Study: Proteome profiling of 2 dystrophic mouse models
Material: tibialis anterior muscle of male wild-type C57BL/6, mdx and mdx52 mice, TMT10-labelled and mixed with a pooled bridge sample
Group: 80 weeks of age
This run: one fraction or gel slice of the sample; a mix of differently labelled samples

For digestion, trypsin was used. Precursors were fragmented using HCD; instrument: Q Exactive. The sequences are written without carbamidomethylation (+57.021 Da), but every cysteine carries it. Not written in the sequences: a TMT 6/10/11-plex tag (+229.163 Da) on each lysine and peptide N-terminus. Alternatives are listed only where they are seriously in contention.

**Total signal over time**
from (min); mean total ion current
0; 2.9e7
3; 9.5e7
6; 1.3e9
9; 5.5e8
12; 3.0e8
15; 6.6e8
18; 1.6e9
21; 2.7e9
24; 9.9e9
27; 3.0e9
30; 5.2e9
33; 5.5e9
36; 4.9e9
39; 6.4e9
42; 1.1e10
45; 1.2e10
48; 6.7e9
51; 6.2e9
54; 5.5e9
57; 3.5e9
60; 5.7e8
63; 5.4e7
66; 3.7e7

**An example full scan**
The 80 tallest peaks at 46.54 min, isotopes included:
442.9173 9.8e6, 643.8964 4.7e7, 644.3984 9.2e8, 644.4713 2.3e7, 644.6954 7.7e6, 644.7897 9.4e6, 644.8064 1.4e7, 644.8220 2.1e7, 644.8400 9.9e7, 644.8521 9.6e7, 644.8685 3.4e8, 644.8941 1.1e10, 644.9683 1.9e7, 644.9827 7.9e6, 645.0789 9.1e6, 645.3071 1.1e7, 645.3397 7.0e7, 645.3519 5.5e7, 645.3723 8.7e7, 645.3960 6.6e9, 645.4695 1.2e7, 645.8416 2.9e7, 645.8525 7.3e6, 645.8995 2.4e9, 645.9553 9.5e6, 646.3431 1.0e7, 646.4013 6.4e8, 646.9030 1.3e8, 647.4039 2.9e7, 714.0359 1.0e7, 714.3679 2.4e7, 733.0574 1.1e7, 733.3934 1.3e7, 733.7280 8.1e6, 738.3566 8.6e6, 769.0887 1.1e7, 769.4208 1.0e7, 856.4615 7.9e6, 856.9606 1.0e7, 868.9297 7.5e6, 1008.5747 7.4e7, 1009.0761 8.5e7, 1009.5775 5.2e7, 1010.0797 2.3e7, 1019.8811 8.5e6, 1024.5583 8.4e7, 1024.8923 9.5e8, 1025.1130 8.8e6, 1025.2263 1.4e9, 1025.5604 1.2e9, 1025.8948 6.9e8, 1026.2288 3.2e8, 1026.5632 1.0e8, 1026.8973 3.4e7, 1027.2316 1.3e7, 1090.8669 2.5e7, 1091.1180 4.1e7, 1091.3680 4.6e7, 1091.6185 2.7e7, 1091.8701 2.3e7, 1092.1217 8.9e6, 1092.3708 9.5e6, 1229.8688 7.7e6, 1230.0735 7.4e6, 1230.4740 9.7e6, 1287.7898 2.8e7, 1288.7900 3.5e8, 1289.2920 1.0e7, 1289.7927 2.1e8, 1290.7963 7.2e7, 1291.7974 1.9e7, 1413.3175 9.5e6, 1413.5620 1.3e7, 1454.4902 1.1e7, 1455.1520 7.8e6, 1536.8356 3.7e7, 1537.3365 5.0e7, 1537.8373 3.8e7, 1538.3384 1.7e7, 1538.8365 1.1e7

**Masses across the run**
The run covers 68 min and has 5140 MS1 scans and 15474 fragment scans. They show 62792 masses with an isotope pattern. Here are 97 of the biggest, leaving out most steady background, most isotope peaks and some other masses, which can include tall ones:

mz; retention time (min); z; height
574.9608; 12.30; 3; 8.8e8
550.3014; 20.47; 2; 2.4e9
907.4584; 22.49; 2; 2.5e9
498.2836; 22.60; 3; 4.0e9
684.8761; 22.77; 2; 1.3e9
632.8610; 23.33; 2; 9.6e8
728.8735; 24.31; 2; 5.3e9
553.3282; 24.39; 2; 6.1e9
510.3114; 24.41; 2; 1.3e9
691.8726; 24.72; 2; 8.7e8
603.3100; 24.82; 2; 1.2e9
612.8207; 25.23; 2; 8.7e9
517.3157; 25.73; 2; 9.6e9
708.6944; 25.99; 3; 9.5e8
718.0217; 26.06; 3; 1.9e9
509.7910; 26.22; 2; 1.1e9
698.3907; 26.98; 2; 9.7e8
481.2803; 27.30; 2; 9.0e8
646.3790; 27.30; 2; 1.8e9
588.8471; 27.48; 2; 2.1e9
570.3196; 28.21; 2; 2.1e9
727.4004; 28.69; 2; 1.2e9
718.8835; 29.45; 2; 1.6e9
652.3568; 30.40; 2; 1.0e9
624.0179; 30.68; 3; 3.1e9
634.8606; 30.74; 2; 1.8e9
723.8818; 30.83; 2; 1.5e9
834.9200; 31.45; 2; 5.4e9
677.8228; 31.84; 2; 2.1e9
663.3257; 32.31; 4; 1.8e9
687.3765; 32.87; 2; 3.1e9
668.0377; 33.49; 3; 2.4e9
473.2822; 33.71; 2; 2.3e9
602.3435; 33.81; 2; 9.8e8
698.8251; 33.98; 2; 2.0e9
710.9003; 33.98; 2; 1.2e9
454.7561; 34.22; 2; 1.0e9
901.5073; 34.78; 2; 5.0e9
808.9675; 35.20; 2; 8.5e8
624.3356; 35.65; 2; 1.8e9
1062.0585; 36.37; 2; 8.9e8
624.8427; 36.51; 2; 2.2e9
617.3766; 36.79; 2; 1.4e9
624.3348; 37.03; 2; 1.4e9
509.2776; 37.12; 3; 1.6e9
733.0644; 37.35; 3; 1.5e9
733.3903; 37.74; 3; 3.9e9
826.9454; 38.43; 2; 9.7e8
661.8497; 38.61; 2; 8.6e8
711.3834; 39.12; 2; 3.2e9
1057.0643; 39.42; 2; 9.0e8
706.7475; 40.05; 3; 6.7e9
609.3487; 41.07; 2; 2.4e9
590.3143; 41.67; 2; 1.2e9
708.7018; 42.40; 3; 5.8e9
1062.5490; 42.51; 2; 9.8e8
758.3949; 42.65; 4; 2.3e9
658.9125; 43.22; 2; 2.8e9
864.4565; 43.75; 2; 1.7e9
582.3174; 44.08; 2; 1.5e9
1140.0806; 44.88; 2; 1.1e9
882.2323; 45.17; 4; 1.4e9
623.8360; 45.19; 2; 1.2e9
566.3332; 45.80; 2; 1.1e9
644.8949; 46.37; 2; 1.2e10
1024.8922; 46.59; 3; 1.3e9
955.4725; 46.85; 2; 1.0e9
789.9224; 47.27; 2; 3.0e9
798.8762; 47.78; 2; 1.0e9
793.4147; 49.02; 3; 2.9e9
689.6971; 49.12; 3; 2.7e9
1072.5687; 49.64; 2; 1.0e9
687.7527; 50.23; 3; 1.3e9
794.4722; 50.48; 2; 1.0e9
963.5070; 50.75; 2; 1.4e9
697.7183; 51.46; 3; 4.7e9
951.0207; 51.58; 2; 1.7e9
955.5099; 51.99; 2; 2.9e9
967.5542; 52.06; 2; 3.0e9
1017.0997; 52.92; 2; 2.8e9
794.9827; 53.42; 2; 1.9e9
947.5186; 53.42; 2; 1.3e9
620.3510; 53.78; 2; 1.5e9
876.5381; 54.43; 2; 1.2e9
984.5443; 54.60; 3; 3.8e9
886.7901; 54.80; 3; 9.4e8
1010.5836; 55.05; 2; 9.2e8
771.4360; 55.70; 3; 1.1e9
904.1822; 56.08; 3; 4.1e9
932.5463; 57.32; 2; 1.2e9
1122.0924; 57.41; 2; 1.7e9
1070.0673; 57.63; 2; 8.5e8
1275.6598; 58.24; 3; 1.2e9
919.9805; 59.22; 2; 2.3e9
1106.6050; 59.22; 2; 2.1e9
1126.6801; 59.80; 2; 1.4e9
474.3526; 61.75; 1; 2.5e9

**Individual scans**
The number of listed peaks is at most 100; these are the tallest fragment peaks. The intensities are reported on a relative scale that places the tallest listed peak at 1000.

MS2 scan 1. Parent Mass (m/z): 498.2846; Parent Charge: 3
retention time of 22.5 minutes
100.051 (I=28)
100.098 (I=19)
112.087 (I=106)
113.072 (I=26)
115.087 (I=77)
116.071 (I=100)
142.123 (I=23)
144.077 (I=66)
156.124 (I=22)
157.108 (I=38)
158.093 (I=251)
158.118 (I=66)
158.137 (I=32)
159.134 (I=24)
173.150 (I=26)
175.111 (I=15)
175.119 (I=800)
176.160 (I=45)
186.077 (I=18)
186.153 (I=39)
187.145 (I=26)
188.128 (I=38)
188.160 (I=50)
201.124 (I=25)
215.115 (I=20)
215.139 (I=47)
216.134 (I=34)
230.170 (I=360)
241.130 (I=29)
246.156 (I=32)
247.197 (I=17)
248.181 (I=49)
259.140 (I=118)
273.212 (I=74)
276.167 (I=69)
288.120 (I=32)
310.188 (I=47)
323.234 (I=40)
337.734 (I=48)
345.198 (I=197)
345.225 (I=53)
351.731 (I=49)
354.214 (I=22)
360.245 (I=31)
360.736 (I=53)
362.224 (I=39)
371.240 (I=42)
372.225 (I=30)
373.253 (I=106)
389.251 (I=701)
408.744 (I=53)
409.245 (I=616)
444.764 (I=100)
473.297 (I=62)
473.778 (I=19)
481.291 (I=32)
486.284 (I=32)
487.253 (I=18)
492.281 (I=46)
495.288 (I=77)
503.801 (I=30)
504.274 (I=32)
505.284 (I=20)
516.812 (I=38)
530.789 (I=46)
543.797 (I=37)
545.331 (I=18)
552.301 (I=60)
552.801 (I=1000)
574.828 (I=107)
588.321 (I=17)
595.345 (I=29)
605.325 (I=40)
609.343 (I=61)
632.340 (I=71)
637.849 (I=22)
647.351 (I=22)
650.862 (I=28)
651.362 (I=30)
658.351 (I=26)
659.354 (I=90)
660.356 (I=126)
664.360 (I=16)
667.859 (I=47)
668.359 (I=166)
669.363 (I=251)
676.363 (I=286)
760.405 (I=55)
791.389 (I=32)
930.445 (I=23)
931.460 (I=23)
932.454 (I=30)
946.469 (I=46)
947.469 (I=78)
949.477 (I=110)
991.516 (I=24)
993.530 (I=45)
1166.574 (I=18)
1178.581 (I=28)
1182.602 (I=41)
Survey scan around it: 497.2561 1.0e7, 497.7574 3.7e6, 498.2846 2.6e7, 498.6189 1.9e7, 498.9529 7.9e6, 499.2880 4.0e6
Assigned peaks: {"552.80": "b6++", "175.12": "y1", "389.25": "y3", "409.25": "b3++", "230.17": "cleaved tag", "676.36": "y6", "158.09": "y1-NH3", "345.20": "b1", "259.14": "y2-NH3", "574.83": "y8++", "112.09": "immonium R-NH3", "444.76": "b4++", "495.29": "b5++", "276.17": "y2", "609.34": "b7++", "351.73": "b2++", "215.14": "internal LT", "492.28": "parent-H2O+++", "371.24": "y3-H2O", "605.33": "y5", "157.11": "y1-H2O", "543.80": "b6-H2O++", "791.39": "y7", "288.12": "internal DAT", "504.27": "y4", "486.28": "b5-H2O++", "651.36": "b8-H2O++ 13C", "372.23": "y3-NH3", "650.86": "b8-H2O++", "658.35": "y6-H2O", "187.15": "internal LT-CO", "487.25": "y4-NH3"}
Likeliest peptide: DKDATDLTR
Match probability: 99%
Not ruled out: none found
From: Titin (Ttn, A2ASS6)

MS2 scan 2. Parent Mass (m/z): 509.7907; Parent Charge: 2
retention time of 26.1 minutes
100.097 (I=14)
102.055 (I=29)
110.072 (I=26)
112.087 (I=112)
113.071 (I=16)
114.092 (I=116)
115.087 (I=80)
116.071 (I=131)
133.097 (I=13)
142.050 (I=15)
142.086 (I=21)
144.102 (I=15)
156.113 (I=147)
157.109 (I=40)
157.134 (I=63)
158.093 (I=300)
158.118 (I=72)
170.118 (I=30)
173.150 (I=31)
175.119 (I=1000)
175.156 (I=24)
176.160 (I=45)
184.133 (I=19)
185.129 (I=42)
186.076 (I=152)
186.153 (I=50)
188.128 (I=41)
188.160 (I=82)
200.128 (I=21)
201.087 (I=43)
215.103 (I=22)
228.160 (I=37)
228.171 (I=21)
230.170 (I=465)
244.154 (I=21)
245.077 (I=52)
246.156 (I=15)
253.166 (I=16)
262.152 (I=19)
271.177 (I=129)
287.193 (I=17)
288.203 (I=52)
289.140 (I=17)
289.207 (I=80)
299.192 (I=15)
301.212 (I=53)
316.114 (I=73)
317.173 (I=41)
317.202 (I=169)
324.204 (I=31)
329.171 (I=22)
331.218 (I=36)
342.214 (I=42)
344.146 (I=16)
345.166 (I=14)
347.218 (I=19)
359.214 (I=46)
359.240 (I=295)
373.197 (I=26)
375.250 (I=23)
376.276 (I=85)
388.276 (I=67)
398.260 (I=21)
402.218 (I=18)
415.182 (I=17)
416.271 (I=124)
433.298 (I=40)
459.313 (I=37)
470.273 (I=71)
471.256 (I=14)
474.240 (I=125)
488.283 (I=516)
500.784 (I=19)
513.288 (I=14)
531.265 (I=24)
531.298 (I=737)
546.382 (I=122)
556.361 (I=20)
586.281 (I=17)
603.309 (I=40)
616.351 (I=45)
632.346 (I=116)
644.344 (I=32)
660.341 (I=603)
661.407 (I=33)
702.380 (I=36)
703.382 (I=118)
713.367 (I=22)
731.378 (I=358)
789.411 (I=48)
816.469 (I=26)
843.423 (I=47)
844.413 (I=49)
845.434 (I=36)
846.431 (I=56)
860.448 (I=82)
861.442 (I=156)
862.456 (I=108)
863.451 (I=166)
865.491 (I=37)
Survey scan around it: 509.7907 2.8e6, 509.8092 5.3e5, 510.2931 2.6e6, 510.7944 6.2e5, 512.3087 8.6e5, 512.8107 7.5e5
Assigned peaks: {"175.12": "y1", "531.30": "b3", "660.34": "b4", "488.28": "y4", "230.17": "cleaved tag", "731.38": "b5", "158.09": "y1-NH3", "359.24": "y3", "317.20": "b1", "271.18": "y2-NH3", "416.27": "b2", "703.38": "a5", "632.35": "a4", "112.09": "immonium R-NH3", "289.21": "a1", "316.11": "internal DEA", "470.27": "y4-H2O", "388.28": "a2", "157.13": "internal AL-CO", "245.08": "internal DE", "288.20": "y2", "201.09": "internal EA", "342.21": "y3-NH3", "185.13": "internal AL", "157.11": "y1-H2O", "603.31": "y5", "702.38": "y6", "102.06": "immonium E", "713.37": "b5-H2O", "215.10": "internal VD", "398.26": "b2-H2O", "500.78": "parent-H2O++", "586.28": "y5-NH3", "415.18": "internal VDEA", "344.15": "internal VDE", "513.29": "b3-H2O", "471.26": "y4-NH3"}
Likeliest peptide: SVDEALR
Match probability: 99%
Not ruled out: none found
From: Peroxiredoxin-2 (Prdx2, Q61171) (or a close relative)

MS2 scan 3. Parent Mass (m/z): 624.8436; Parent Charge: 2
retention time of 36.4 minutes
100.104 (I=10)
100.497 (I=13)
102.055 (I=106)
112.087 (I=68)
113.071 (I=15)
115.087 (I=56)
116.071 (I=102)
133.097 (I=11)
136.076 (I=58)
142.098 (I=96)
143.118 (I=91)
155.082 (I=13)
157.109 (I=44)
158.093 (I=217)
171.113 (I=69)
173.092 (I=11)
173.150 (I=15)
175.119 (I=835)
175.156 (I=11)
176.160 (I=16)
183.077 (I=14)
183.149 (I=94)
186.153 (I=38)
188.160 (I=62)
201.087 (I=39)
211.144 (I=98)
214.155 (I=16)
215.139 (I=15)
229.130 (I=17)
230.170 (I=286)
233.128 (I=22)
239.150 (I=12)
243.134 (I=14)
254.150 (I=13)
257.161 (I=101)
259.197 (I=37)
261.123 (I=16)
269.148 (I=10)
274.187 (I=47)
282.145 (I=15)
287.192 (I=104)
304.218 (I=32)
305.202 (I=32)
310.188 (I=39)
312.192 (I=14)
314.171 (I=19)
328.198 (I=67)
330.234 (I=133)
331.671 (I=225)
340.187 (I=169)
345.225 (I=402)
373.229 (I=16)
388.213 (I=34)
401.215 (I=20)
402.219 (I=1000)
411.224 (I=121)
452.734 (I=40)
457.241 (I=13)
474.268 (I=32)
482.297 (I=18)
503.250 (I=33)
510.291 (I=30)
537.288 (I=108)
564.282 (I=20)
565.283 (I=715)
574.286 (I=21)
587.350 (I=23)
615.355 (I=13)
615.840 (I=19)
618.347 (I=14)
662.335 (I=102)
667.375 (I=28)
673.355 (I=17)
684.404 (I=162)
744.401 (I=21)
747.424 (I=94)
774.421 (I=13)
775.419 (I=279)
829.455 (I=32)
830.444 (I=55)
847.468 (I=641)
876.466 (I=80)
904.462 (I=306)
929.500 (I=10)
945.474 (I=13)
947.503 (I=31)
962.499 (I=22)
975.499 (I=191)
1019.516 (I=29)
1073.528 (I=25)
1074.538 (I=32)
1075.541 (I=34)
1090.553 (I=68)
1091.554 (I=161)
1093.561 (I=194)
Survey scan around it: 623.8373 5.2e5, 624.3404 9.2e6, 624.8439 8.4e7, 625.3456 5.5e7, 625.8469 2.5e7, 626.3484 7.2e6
Assigned peaks: {"402.22": "b2", "175.12": "y1", "565.28": "b3", "847.47": "y7", "345.23": "y3", "904.46": "b6", "230.17": "cleaved tag", "775.42": "b5", "158.09": "y1-NH3", "975.50": "b7", "340.19": "internal PLE", "684.40": "y6", "411.22": "internal PLEA", "537.29": "a3", "102.06": "immonium E", "287.19": "b1", "662.34": "b4", "257.16": "y2-NH3", "211.14": "internal PL", "183.15": "internal PL-CO", "747.42": "a5", "143.12": "internal AV-CO", "876.47": "a6", "171.11": "internal AV", "112.09": "immonium R-NH3", "328.20": "y3-NH3", "136.08": "immonium Y", "830.44": "y7-NH3", "274.19": "y2", "157.11": "y1-H2O", "201.09": "internal EA", "259.20": "a1", "503.25": "internal YPLE", "474.27": "y4", "829.46": "y7-H2O", "947.50": "a7", "510.29": "internal PLEAV", "667.38": "y6-NH3", "587.35": "y5", "233.13": "internal YP-CO", "962.50": "y8", "615.84": "parent-H2O++", "314.17": "internal LEA", "261.12": "internal YP", "215.14": "internal LE-CO", "183.08": "internal EA-H2O", "243.13": "internal LE", "457.24": "y4-NH3", "945.47": "y8-NH3", "173.09": "internal EA-CO"}
Likeliest peptide: GDYPLEAVR
Match probability: 99%
Not ruled out: none found
From: Pyruvate kinase PKM (Pkm, P52480)

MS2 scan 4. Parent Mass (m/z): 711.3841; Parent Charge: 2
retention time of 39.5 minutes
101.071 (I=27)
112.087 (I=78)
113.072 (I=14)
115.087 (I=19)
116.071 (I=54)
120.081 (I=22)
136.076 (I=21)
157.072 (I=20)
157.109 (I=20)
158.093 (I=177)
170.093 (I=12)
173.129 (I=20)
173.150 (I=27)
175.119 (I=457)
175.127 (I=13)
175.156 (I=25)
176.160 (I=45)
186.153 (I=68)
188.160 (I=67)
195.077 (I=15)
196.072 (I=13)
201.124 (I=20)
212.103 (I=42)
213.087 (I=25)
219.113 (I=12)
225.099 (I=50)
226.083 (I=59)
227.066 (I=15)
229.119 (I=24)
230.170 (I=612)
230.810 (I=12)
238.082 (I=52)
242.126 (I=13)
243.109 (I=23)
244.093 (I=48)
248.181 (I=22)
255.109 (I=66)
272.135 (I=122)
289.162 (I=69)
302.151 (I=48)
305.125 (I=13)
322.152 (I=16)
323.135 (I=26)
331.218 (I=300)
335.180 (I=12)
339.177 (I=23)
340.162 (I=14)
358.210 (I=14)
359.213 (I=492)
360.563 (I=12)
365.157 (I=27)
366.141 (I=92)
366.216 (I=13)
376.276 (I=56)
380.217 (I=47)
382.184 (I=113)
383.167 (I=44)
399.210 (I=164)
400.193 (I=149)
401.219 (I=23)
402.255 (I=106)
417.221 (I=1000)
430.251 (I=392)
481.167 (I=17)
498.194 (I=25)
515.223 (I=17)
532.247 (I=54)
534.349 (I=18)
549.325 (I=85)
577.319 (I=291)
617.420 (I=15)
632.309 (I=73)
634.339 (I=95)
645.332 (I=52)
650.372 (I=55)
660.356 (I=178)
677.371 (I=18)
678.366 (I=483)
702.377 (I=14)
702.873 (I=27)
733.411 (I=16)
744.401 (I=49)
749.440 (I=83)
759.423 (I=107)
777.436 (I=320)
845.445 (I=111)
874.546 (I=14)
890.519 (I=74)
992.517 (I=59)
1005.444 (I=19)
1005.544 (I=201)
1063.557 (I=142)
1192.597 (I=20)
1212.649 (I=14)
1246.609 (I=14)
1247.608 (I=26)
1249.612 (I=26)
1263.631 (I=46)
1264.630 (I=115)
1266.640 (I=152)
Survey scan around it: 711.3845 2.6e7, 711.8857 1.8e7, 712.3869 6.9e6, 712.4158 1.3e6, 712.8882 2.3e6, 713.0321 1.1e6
Assigned peaks: {"417.22": "y3", "230.17": "cleaved tag", "359.21": "b1", "678.37": "b4", "175.12": "y1", "430.25": "b2", "777.44": "b5", "331.22": "a1", "577.32": "b3", "1005.54": "b7", "660.36": "b4-H2O", "158.09": "y1-NH3", "399.21": "y3-H2O", "400.19": "y3-NH3", "1063.56": "y9", "272.14": "y2-NH3", "845.45": "y7", "759.42": "b5-H2O", "402.26": "a2", "549.33": "a3", "749.44": "a5", "112.09": "immonium R-NH3", "890.52": "b6", "289.16": "y2", "992.52": "y8", "650.37": "a4", "532.25": "y4", "645.33": "y5", "744.40": "y6", "244.09": "internal DQ", "101.07": "immonium Q", "702.87": "parent-NH3++", "229.12": "internal ID", "243.11": "internal QN", "120.08": "immonium F", "201.12": "internal TV", "157.11": "y1-H2O", "173.13": "internal TV-CO", "515.22": "y4-NH3", "702.38": "parent-H2O++", "219.11": "internal AF"}
Likeliest peptide: EAFTVIDQNR
Match probability: 99%
Not ruled out: none found
From: Myosin regulatory light chain 11 (Myl11, P97457)

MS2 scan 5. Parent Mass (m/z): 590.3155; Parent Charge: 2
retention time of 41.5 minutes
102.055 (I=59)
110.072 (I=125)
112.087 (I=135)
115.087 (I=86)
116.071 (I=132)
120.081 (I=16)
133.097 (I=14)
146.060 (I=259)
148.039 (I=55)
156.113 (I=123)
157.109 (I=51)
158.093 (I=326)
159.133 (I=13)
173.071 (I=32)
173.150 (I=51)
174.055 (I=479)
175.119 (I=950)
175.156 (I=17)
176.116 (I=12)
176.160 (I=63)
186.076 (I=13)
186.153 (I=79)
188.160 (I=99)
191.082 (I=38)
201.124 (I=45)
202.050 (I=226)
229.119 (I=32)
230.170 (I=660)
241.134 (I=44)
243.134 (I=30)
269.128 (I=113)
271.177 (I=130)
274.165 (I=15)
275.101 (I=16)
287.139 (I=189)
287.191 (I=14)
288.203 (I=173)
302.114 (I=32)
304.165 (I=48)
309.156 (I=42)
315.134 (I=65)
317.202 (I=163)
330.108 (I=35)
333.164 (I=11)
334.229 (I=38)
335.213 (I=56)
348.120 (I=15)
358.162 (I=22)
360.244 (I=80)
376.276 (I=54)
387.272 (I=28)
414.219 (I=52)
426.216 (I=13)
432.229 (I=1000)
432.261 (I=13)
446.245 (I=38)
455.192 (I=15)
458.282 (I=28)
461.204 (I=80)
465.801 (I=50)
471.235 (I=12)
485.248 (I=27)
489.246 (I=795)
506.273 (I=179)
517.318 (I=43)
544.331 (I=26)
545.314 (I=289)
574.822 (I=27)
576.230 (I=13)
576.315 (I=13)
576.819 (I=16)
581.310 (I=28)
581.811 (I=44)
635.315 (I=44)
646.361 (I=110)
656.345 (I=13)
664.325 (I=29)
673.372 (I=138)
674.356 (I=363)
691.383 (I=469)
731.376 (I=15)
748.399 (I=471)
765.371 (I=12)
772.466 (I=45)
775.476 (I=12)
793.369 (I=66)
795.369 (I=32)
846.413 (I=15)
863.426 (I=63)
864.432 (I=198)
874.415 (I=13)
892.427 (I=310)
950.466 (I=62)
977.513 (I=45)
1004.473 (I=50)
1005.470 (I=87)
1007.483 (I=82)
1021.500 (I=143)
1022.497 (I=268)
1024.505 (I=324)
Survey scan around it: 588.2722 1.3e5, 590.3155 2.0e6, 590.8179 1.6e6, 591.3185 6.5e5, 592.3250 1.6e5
Assigned peaks: {"432.23": "b2", "175.12": "y1", "489.25": "y3-NH3", "230.17": "cleaved tag", "748.40": "y5", "674.36": "b4", "158.09": "y1-NH3", "892.43": "b5", "545.31": "b3", "864.43": "a5", "506.27": "y3", "288.20": "y2", "317.20": "b1", "112.09": "immonium R-NH3", "271.18": "y2-NH3", "646.36": "a4", "461.20": "internal LEW[+31.9898]", "863.43": "y6", "102.06": "immonium E", "414.22": "b2-H2O", "157.11": "y1-H2O", "201.12": "internal DL-CO", "635.32": "y4", "517.32": "a3", "309.16": "y4-H2O++", "330.11": "internal EW[+31.9898]-H2O", "229.12": "internal DL", "243.13": "internal LE", "581.31": "parent-H2O++", "358.16": "internal DLE", "348.12": "internal EW[+31.9898]", "731.38": "y5-NH3", "576.23": "internal DLEW[+31.9898]", "874.42": "b5-H2O", "656.35": "b4-H2O"}
Likeliest peptide: SDLEW[+31.9898]LR
Match probability: 90%
Not ruled out: none found
From: Nebulin (Neb, A0A571BF58)

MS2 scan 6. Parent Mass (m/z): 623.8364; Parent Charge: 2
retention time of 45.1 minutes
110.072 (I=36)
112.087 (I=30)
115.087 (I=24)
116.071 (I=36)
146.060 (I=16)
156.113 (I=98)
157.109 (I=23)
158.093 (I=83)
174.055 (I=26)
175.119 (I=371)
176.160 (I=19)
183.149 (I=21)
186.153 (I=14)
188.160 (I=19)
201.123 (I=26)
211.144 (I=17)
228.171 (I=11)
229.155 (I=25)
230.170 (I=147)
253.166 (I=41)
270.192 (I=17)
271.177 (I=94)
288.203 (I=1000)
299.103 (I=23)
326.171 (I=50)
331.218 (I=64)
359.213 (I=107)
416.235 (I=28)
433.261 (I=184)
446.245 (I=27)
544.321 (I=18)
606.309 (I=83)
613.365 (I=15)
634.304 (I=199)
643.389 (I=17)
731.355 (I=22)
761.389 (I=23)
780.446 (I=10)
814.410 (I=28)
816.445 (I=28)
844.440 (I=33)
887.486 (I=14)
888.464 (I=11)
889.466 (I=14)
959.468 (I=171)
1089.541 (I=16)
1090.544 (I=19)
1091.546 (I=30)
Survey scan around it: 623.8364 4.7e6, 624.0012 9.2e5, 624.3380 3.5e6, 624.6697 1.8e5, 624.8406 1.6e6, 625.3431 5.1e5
Assigned peaks: {"288.20": "y2", "175.12": "y1", "634.30": "b3", "959.47": "b6", "230.17": "cleaved tag", "359.21": "b1", "271.18": "y2-NH3", "158.09": "y1-NH3", "606.31": "a3", "331.22": "a1", "326.17": "internal PLD", "844.44": "b5", "112.09": "immonium R-NH3", "816.45": "a5", "416.24": "b2", "814.41": "y6-NH3", "157.11": "y1-H2O", "731.36": "b4", "183.15": "internal PL-CO", "270.19": "y2-H2O", "211.14": "internal PL", "613.37": "y5", "888.46": "y7"}
Likeliest peptide: EGW[+31.9898]PLDIR
Match probability: 90%
Not ruled out: none found
From: Aconitate hydratase, mitochondrial (Aco2, Q99KI0)

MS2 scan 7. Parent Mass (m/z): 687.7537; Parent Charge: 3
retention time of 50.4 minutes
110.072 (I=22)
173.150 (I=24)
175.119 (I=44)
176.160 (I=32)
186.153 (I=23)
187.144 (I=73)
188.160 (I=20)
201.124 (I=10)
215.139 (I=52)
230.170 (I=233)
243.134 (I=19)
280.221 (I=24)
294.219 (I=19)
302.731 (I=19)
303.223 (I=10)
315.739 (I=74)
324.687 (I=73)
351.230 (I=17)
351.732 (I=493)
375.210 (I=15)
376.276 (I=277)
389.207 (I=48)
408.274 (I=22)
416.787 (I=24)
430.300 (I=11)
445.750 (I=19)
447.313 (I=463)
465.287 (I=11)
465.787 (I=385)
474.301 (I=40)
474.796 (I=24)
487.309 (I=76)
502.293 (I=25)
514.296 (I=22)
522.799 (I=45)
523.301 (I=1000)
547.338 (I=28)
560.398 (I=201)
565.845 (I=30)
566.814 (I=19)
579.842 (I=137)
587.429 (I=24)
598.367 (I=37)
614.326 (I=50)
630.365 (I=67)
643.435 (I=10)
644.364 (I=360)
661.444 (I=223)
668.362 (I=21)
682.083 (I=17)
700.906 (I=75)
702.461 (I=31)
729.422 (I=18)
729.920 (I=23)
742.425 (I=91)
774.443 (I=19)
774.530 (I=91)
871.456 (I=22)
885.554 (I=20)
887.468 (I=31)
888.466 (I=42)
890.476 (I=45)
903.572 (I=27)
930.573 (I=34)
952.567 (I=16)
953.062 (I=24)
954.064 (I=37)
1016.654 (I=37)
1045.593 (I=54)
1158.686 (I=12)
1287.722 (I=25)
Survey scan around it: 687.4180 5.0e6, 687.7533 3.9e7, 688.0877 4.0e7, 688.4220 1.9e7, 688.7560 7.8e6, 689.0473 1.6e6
Assigned peaks: {"523.30": "b5++", "351.73": "b2++", "447.31": "y2", "465.79": "b4++", "644.36": "b7++", "376.28": "y1", "230.17": "cleaved tag", "661.44": "y4", "560.40": "y3", "579.84": "b6++", "742.43": "b9-H2O++", "774.53": "y5", "700.91": "b8++", "187.14": "internal LT-CO", "1045.59": "b5", "215.14": "internal LT", "1016.65": "y7", "930.57": "b4", "702.46": "b2", "903.57": "y6", "1287.72": "b7", "587.43": "b1", "514.30": "b5-H2O++", "408.27": "b3++", "885.55": "y6-H2O", "243.13": "internal LE", "294.22": "b1++", "682.08": "parent-NH3+++", "1158.69": "b6", "643.44": "y4-H2O"}
Likeliest peptide: KDIDDLELTLAK
Match probability: 99%
Not ruled out: none found
From: Myosin-4 (Myh4, Q5SX39) (or a close relative)

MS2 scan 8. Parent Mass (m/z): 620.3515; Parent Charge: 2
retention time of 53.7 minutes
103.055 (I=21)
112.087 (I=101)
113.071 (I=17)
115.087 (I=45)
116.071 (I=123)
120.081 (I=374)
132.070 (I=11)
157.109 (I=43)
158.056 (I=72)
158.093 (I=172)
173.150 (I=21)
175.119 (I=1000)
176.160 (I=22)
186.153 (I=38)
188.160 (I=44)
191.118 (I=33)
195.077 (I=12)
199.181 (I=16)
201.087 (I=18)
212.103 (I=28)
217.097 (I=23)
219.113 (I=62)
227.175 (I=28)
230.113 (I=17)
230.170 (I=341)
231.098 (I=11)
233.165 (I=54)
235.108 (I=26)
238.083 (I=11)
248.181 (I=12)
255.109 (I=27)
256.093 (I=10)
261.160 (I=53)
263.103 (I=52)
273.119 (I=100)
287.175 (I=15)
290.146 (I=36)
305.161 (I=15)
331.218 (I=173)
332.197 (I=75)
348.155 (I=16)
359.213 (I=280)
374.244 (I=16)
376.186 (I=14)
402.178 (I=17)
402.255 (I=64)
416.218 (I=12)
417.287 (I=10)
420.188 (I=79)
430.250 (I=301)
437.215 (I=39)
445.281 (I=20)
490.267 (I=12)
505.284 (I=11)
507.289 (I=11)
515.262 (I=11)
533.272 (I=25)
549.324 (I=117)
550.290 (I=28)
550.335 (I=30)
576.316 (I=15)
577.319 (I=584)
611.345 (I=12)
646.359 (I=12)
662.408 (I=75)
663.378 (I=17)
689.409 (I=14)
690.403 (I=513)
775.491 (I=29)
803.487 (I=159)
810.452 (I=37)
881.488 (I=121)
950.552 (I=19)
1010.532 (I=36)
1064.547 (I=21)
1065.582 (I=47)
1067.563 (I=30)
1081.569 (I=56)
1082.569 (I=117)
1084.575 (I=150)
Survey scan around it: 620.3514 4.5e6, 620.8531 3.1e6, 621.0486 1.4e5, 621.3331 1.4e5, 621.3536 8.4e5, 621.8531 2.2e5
Assigned peaks: {"175.12": "y1", "577.32": "b3", "690.40": "b4", "120.08": "immonium F", "230.17": "cleaved tag", "430.25": "b2", "359.21": "b1", "331.22": "a1", "158.09": "y1-NH3", "803.49": "b5", "881.49": "y7", "549.32": "a3", "112.09": "immonium R-NH3", "273.12": "y2-NH3", "420.19": "y3-NH3", "332.20": "y5++", "662.41": "a4", "402.26": "a2", "219.11": "internal AF", "233.17": "internal FL-CO", "261.16": "internal FL", "263.10": "internal FD", "1065.58": "b7", "157.11": "y1-H2O", "437.22": "y3", "810.45": "y6", "290.15": "y2", "191.12": "internal AF-CO", "775.49": "a5", "227.18": "internal LL", "235.11": "internal FD-CO", "533.27": "y4-NH3", "445.28": "internal AFLL", "950.55": "b6", "663.38": "y5", "374.24": "internal FLL", "199.18": "internal LL-CO", "376.19": "internal LFD", "646.36": "y5-NH3", "611.35": "parent-H2O++"}
Likeliest peptide: EAFLLFDR
Match probability: 99%
Not ruled out: none found
From: Myosin light chain 1/3, skeletal muscle isoform (Myl1, P05977) (or a close relative)

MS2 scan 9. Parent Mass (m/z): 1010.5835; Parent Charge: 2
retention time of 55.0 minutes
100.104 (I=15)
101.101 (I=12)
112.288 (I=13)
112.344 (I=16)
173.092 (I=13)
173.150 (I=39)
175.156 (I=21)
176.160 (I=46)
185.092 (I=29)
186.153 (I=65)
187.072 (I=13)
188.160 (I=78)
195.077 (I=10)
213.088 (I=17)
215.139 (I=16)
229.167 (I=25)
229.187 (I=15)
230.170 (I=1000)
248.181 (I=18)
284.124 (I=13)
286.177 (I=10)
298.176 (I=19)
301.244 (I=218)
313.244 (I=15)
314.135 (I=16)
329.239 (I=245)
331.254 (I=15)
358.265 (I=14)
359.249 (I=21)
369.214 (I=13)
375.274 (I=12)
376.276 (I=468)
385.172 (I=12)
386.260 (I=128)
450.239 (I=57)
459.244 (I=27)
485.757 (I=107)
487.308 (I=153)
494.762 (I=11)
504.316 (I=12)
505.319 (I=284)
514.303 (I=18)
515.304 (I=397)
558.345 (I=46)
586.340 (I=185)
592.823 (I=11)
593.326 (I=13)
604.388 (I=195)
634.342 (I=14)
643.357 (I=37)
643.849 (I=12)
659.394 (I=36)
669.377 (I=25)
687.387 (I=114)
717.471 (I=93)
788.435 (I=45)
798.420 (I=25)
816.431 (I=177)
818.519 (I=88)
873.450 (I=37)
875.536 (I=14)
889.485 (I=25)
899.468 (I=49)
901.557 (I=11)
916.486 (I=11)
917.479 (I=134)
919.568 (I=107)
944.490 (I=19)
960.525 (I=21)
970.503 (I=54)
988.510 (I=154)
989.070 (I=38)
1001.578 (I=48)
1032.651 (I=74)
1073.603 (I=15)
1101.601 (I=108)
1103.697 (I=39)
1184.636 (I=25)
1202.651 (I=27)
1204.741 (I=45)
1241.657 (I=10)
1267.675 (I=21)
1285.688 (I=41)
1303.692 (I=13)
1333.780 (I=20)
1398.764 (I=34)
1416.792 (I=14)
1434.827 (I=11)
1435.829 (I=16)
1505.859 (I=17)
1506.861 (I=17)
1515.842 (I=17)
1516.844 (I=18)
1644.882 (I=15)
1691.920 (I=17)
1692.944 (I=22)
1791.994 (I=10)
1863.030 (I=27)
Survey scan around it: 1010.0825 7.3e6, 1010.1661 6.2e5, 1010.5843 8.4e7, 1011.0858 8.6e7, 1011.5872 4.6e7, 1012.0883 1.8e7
Assigned peaks: {"230.17": "cleaved tag", "376.28": "y1", "515.30": "b3", "505.32": "y2", "329.24": "b1", "301.24": "a1", "604.39": "y3", "586.34": "b4", "816.43": "b6", "988.51": "b8", "487.31": "a3", "917.48": "b7", "386.26": "b2", "687.39": "b5", "1101.60": "b9", "919.57": "y6", "717.47": "y4", "818.52": "y5", "1032.65": "y7", "970.50": "b8-H2O", "899.47": "b7-H2O", "1001.58": "parent-H2O++", "558.35": "a4", "788.44": "a6", "1204.74": "y9", "1285.69": "b11-H2O", "1103.70": "y8", "659.39": "a5", "1398.76": "b12-H2O", "1202.65": "b10", "669.38": "b5-H2O", "798.42": "b6-H2O", "1184.64": "b10-H2O", "889.49": "a7", "960.53": "a8", "359.25": "y1-NH3", "1333.78": "y10", "1516.84": "b13 13C", "1506.86": "y12 13C", "1515.84": "b13", "1505.86": "y12", "1691.92": "y14", "215.14": "internal LT", "1435.83": "y11 13C", "1073.60": "a9", "1644.88": "b14", "1416.79": "b12", "358.27": "a2", "173.09": "internal AT", "1303.69": "b11", "187.07": "internal GE", "901.56": "y6-H2O", "1434.83": "y11", "286.18": "internal TAL"}
Likeliest peptide: VGEATETALTTLVEK
Match probability: 99%
Not ruled out: none found
From: Sarcoplasmic/endoplasmic reticulum calcium ATPase 1 (Atp2a1, Q8R429)

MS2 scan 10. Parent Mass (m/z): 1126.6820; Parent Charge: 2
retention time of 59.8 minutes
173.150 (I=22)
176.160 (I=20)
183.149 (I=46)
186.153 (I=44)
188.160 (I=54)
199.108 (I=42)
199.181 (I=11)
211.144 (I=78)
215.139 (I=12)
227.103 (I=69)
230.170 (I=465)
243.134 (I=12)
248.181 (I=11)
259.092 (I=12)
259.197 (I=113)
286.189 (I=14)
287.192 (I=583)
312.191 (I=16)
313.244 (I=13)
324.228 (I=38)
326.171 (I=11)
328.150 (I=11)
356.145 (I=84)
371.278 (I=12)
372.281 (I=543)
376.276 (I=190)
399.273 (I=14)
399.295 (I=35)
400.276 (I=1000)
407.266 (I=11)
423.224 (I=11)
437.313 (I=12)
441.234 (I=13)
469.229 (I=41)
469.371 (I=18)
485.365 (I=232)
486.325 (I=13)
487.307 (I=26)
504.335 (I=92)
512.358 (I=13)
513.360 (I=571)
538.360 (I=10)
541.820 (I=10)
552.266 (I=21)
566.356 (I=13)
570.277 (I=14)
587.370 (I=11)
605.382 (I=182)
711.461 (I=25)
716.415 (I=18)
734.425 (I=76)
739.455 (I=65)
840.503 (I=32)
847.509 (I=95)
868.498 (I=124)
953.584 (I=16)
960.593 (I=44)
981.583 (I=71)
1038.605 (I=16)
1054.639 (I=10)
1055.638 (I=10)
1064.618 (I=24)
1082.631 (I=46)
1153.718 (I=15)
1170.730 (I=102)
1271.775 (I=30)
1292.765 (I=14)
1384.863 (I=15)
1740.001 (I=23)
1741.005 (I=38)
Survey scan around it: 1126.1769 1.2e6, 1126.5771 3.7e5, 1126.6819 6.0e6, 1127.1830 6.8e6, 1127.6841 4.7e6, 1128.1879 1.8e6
Assigned peaks: {"400.28": "b2", "287.19": "b1", "513.36": "b3", "372.28": "a2", "230.17": "cleaved tag", "485.37": "a3", "376.28": "y1", "605.38": "y3", "868.50": "b6", "259.20": "a1", "1170.73": "y8", "847.51": "y5", "504.34": "y2", "356.15": "internal PEE", "211.14": "internal LP", "734.43": "y4", "981.58": "b7", "227.10": "internal PE", "739.46": "b5", "1082.63": "b8", "183.15": "internal LP-CO", "960.59": "y6", "199.11": "internal TP", "469.23": "internal LPEE", "1741.01": "y13 13C", "324.23": "internal LLP", "840.50": "a6", "1271.78": "y9", "487.31": "y2-NH3", "711.46": "a5", "1064.62": "b8-H2O", "1740.00": "y13", "716.42": "y4-H2O", "312.19": "internal LTP", "953.58": "a7", "1384.86": "y10", "570.28": "internal PEELT", "1292.77": "b10", "441.23": "internal ELTP", "486.33": "y2-H2O", "566.36": "internal PLILE", "437.31": "internal PLIL", "215.14": "internal LT", "259.09": "internal EE", "243.13": "internal EL", "587.37": "y3-H2O", "1055.64": "a8 13C", "1054.64": "a8"}
Likeliest peptide: GLLPEELTPLILETQK
Match probability: 99%
Not ruled out: none found
From: Electron transfer flavoprotein subunit alpha, mitochondrial (Etfa, Q99LC5)

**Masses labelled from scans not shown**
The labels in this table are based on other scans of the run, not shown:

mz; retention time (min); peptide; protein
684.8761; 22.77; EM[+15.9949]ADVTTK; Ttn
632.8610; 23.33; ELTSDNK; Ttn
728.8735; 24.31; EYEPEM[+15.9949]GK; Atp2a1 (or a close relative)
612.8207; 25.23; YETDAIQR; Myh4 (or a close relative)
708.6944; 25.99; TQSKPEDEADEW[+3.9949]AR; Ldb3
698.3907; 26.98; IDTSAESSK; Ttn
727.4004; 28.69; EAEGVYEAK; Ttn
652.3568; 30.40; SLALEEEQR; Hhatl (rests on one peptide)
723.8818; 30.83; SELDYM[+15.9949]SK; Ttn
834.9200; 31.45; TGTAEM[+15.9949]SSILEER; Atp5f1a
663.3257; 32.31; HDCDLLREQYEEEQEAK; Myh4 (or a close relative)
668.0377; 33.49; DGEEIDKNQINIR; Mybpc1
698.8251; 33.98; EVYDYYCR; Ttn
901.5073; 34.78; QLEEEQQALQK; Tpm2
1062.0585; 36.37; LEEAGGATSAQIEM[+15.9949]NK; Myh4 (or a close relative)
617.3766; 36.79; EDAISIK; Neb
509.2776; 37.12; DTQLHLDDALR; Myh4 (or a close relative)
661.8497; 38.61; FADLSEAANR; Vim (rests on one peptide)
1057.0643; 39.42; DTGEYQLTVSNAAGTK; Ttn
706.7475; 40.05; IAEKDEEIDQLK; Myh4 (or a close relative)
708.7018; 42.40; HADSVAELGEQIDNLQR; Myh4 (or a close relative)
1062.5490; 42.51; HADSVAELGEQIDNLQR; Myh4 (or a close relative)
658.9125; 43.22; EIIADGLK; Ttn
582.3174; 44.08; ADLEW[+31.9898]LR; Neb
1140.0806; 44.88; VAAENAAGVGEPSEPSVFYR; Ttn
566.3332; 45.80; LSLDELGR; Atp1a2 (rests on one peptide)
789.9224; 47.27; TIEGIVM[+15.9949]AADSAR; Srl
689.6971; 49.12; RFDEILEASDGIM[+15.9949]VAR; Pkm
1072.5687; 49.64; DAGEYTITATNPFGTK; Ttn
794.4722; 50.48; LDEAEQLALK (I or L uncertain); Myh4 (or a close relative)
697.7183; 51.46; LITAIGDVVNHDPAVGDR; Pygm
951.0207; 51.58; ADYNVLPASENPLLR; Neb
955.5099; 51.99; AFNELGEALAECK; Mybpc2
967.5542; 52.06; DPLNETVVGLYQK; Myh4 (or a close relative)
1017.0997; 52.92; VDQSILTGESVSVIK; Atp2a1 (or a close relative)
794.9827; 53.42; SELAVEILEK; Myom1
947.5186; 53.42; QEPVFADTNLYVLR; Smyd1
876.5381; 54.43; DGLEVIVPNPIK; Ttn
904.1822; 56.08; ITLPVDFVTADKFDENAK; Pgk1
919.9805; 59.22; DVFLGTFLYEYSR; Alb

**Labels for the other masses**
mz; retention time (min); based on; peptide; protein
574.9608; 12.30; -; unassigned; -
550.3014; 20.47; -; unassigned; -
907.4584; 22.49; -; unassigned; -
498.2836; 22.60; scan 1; DKDATDLTR; Ttn
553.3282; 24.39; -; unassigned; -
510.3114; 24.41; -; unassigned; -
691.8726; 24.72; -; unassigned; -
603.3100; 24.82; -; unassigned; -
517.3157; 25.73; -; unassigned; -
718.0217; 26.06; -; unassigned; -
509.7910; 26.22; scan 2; SVDEALR; Prdx2 (or a close relative)
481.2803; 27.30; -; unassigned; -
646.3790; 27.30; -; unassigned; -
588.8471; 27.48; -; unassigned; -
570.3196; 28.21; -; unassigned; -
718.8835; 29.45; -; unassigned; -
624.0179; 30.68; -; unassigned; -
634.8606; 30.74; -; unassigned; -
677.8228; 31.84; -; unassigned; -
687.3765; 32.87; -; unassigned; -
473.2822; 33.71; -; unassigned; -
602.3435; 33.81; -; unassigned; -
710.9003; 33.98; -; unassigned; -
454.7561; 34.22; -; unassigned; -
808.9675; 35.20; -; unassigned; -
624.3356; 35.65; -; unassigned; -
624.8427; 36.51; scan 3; GDYPLEAVR; Pkm
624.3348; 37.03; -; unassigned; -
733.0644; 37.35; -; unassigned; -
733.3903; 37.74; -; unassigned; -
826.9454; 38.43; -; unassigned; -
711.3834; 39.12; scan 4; EAFTVIDQNR; Myl11
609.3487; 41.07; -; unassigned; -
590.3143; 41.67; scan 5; SDLEW[+31.9898]LR; Neb
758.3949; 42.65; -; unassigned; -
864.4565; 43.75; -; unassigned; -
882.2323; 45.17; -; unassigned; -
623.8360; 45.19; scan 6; EGW[+31.9898]PLDIR; Aco2
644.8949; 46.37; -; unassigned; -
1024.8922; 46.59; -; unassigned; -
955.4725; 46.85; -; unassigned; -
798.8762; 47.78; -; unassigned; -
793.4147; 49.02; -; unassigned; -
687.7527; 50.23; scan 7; KDIDDLELTLAK; Myh4 (or a close relative)
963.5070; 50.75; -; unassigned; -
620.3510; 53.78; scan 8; EAFLLFDR; Myl1 (or a close relative)
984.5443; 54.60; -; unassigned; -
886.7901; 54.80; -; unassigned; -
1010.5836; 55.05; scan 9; VGEATETALTTLVEK; Atp2a1
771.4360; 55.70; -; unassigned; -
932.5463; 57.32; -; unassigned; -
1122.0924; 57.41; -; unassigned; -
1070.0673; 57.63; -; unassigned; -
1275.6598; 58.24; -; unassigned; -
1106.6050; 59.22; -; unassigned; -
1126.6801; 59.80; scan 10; GLLPEELTPLILETQK; Etfa
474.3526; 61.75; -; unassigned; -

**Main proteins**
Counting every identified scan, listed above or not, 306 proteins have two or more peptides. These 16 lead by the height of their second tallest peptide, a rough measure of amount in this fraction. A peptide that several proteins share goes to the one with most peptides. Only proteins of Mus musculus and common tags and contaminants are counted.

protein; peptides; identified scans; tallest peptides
Myosin-4 (Myh4, Q5SX39); 88; 212; 8.7e9 6.7e9 5.8e9
Titin (Ttn, A2ASS6); 223; 283; 4.0e9 2.8e9 2.0e9
Sarcoplasmic/endoplasmic reticulum calcium ATPase 1 (Atp2a1, Q8R429); 18; 38; 5.3e9 2.8e9 9.2e8
Pyruvate kinase PKM (Pkm, P52480); 6; 24; 2.7e9 2.2e9 1.1e8
Nebulin (Neb, A0A571BF58); 52; 74; 1.7e9 1.5e9 1.4e9
ATP synthase F(1) complex subunit alpha, mitochondrial (Atp5f1a, Q03265); 8; 15; 5.4e9 1.2e9 7.0e7
Myosin regulatory light chain 11 (Myl11, P97457); 16; 30; 3.2e9 7.7e8 2.8e8
Actin, alpha skeletal muscle (Acta1, P68134); 11; 18; 9.9e8 6.2e8 5.8e8
Aconitate hydratase, mitochondrial (Aco2, Q99KI0); 9; 17; 1.2e9 4.9e8 1.0e8
Tropomyosin alpha-1 chain (Tpm1, P58771); 24; 34; 2.4e9 4.7e8 3.0e8
Glycogen phosphorylase, muscle form (Pygm, Q9WUB3); 16; 28; 4.7e9 3.9e8 2.1e8
ADP/ATP translocase 1 (Slc25a4, P48962); 2; 4; 6.3e9 3.9e8
Tropomyosin beta chain (Tpm2, P58774); 7; 11; 5.0e9 3.2e8 3.2e7
Troponin T, fast skeletal muscle (Tnnt3, Q9QZ47); 8; 12; 4.6e8 3.1e8 2.9e8
Creatine kinase M-type (Ckm, P07310); 12; 19; 4.1e8 2.8e8 2.2e8
Fructose-bisphosphate aldolase A (Aldoa, P05064); 10; 16; 4.8e8 2.7e8 1.6e8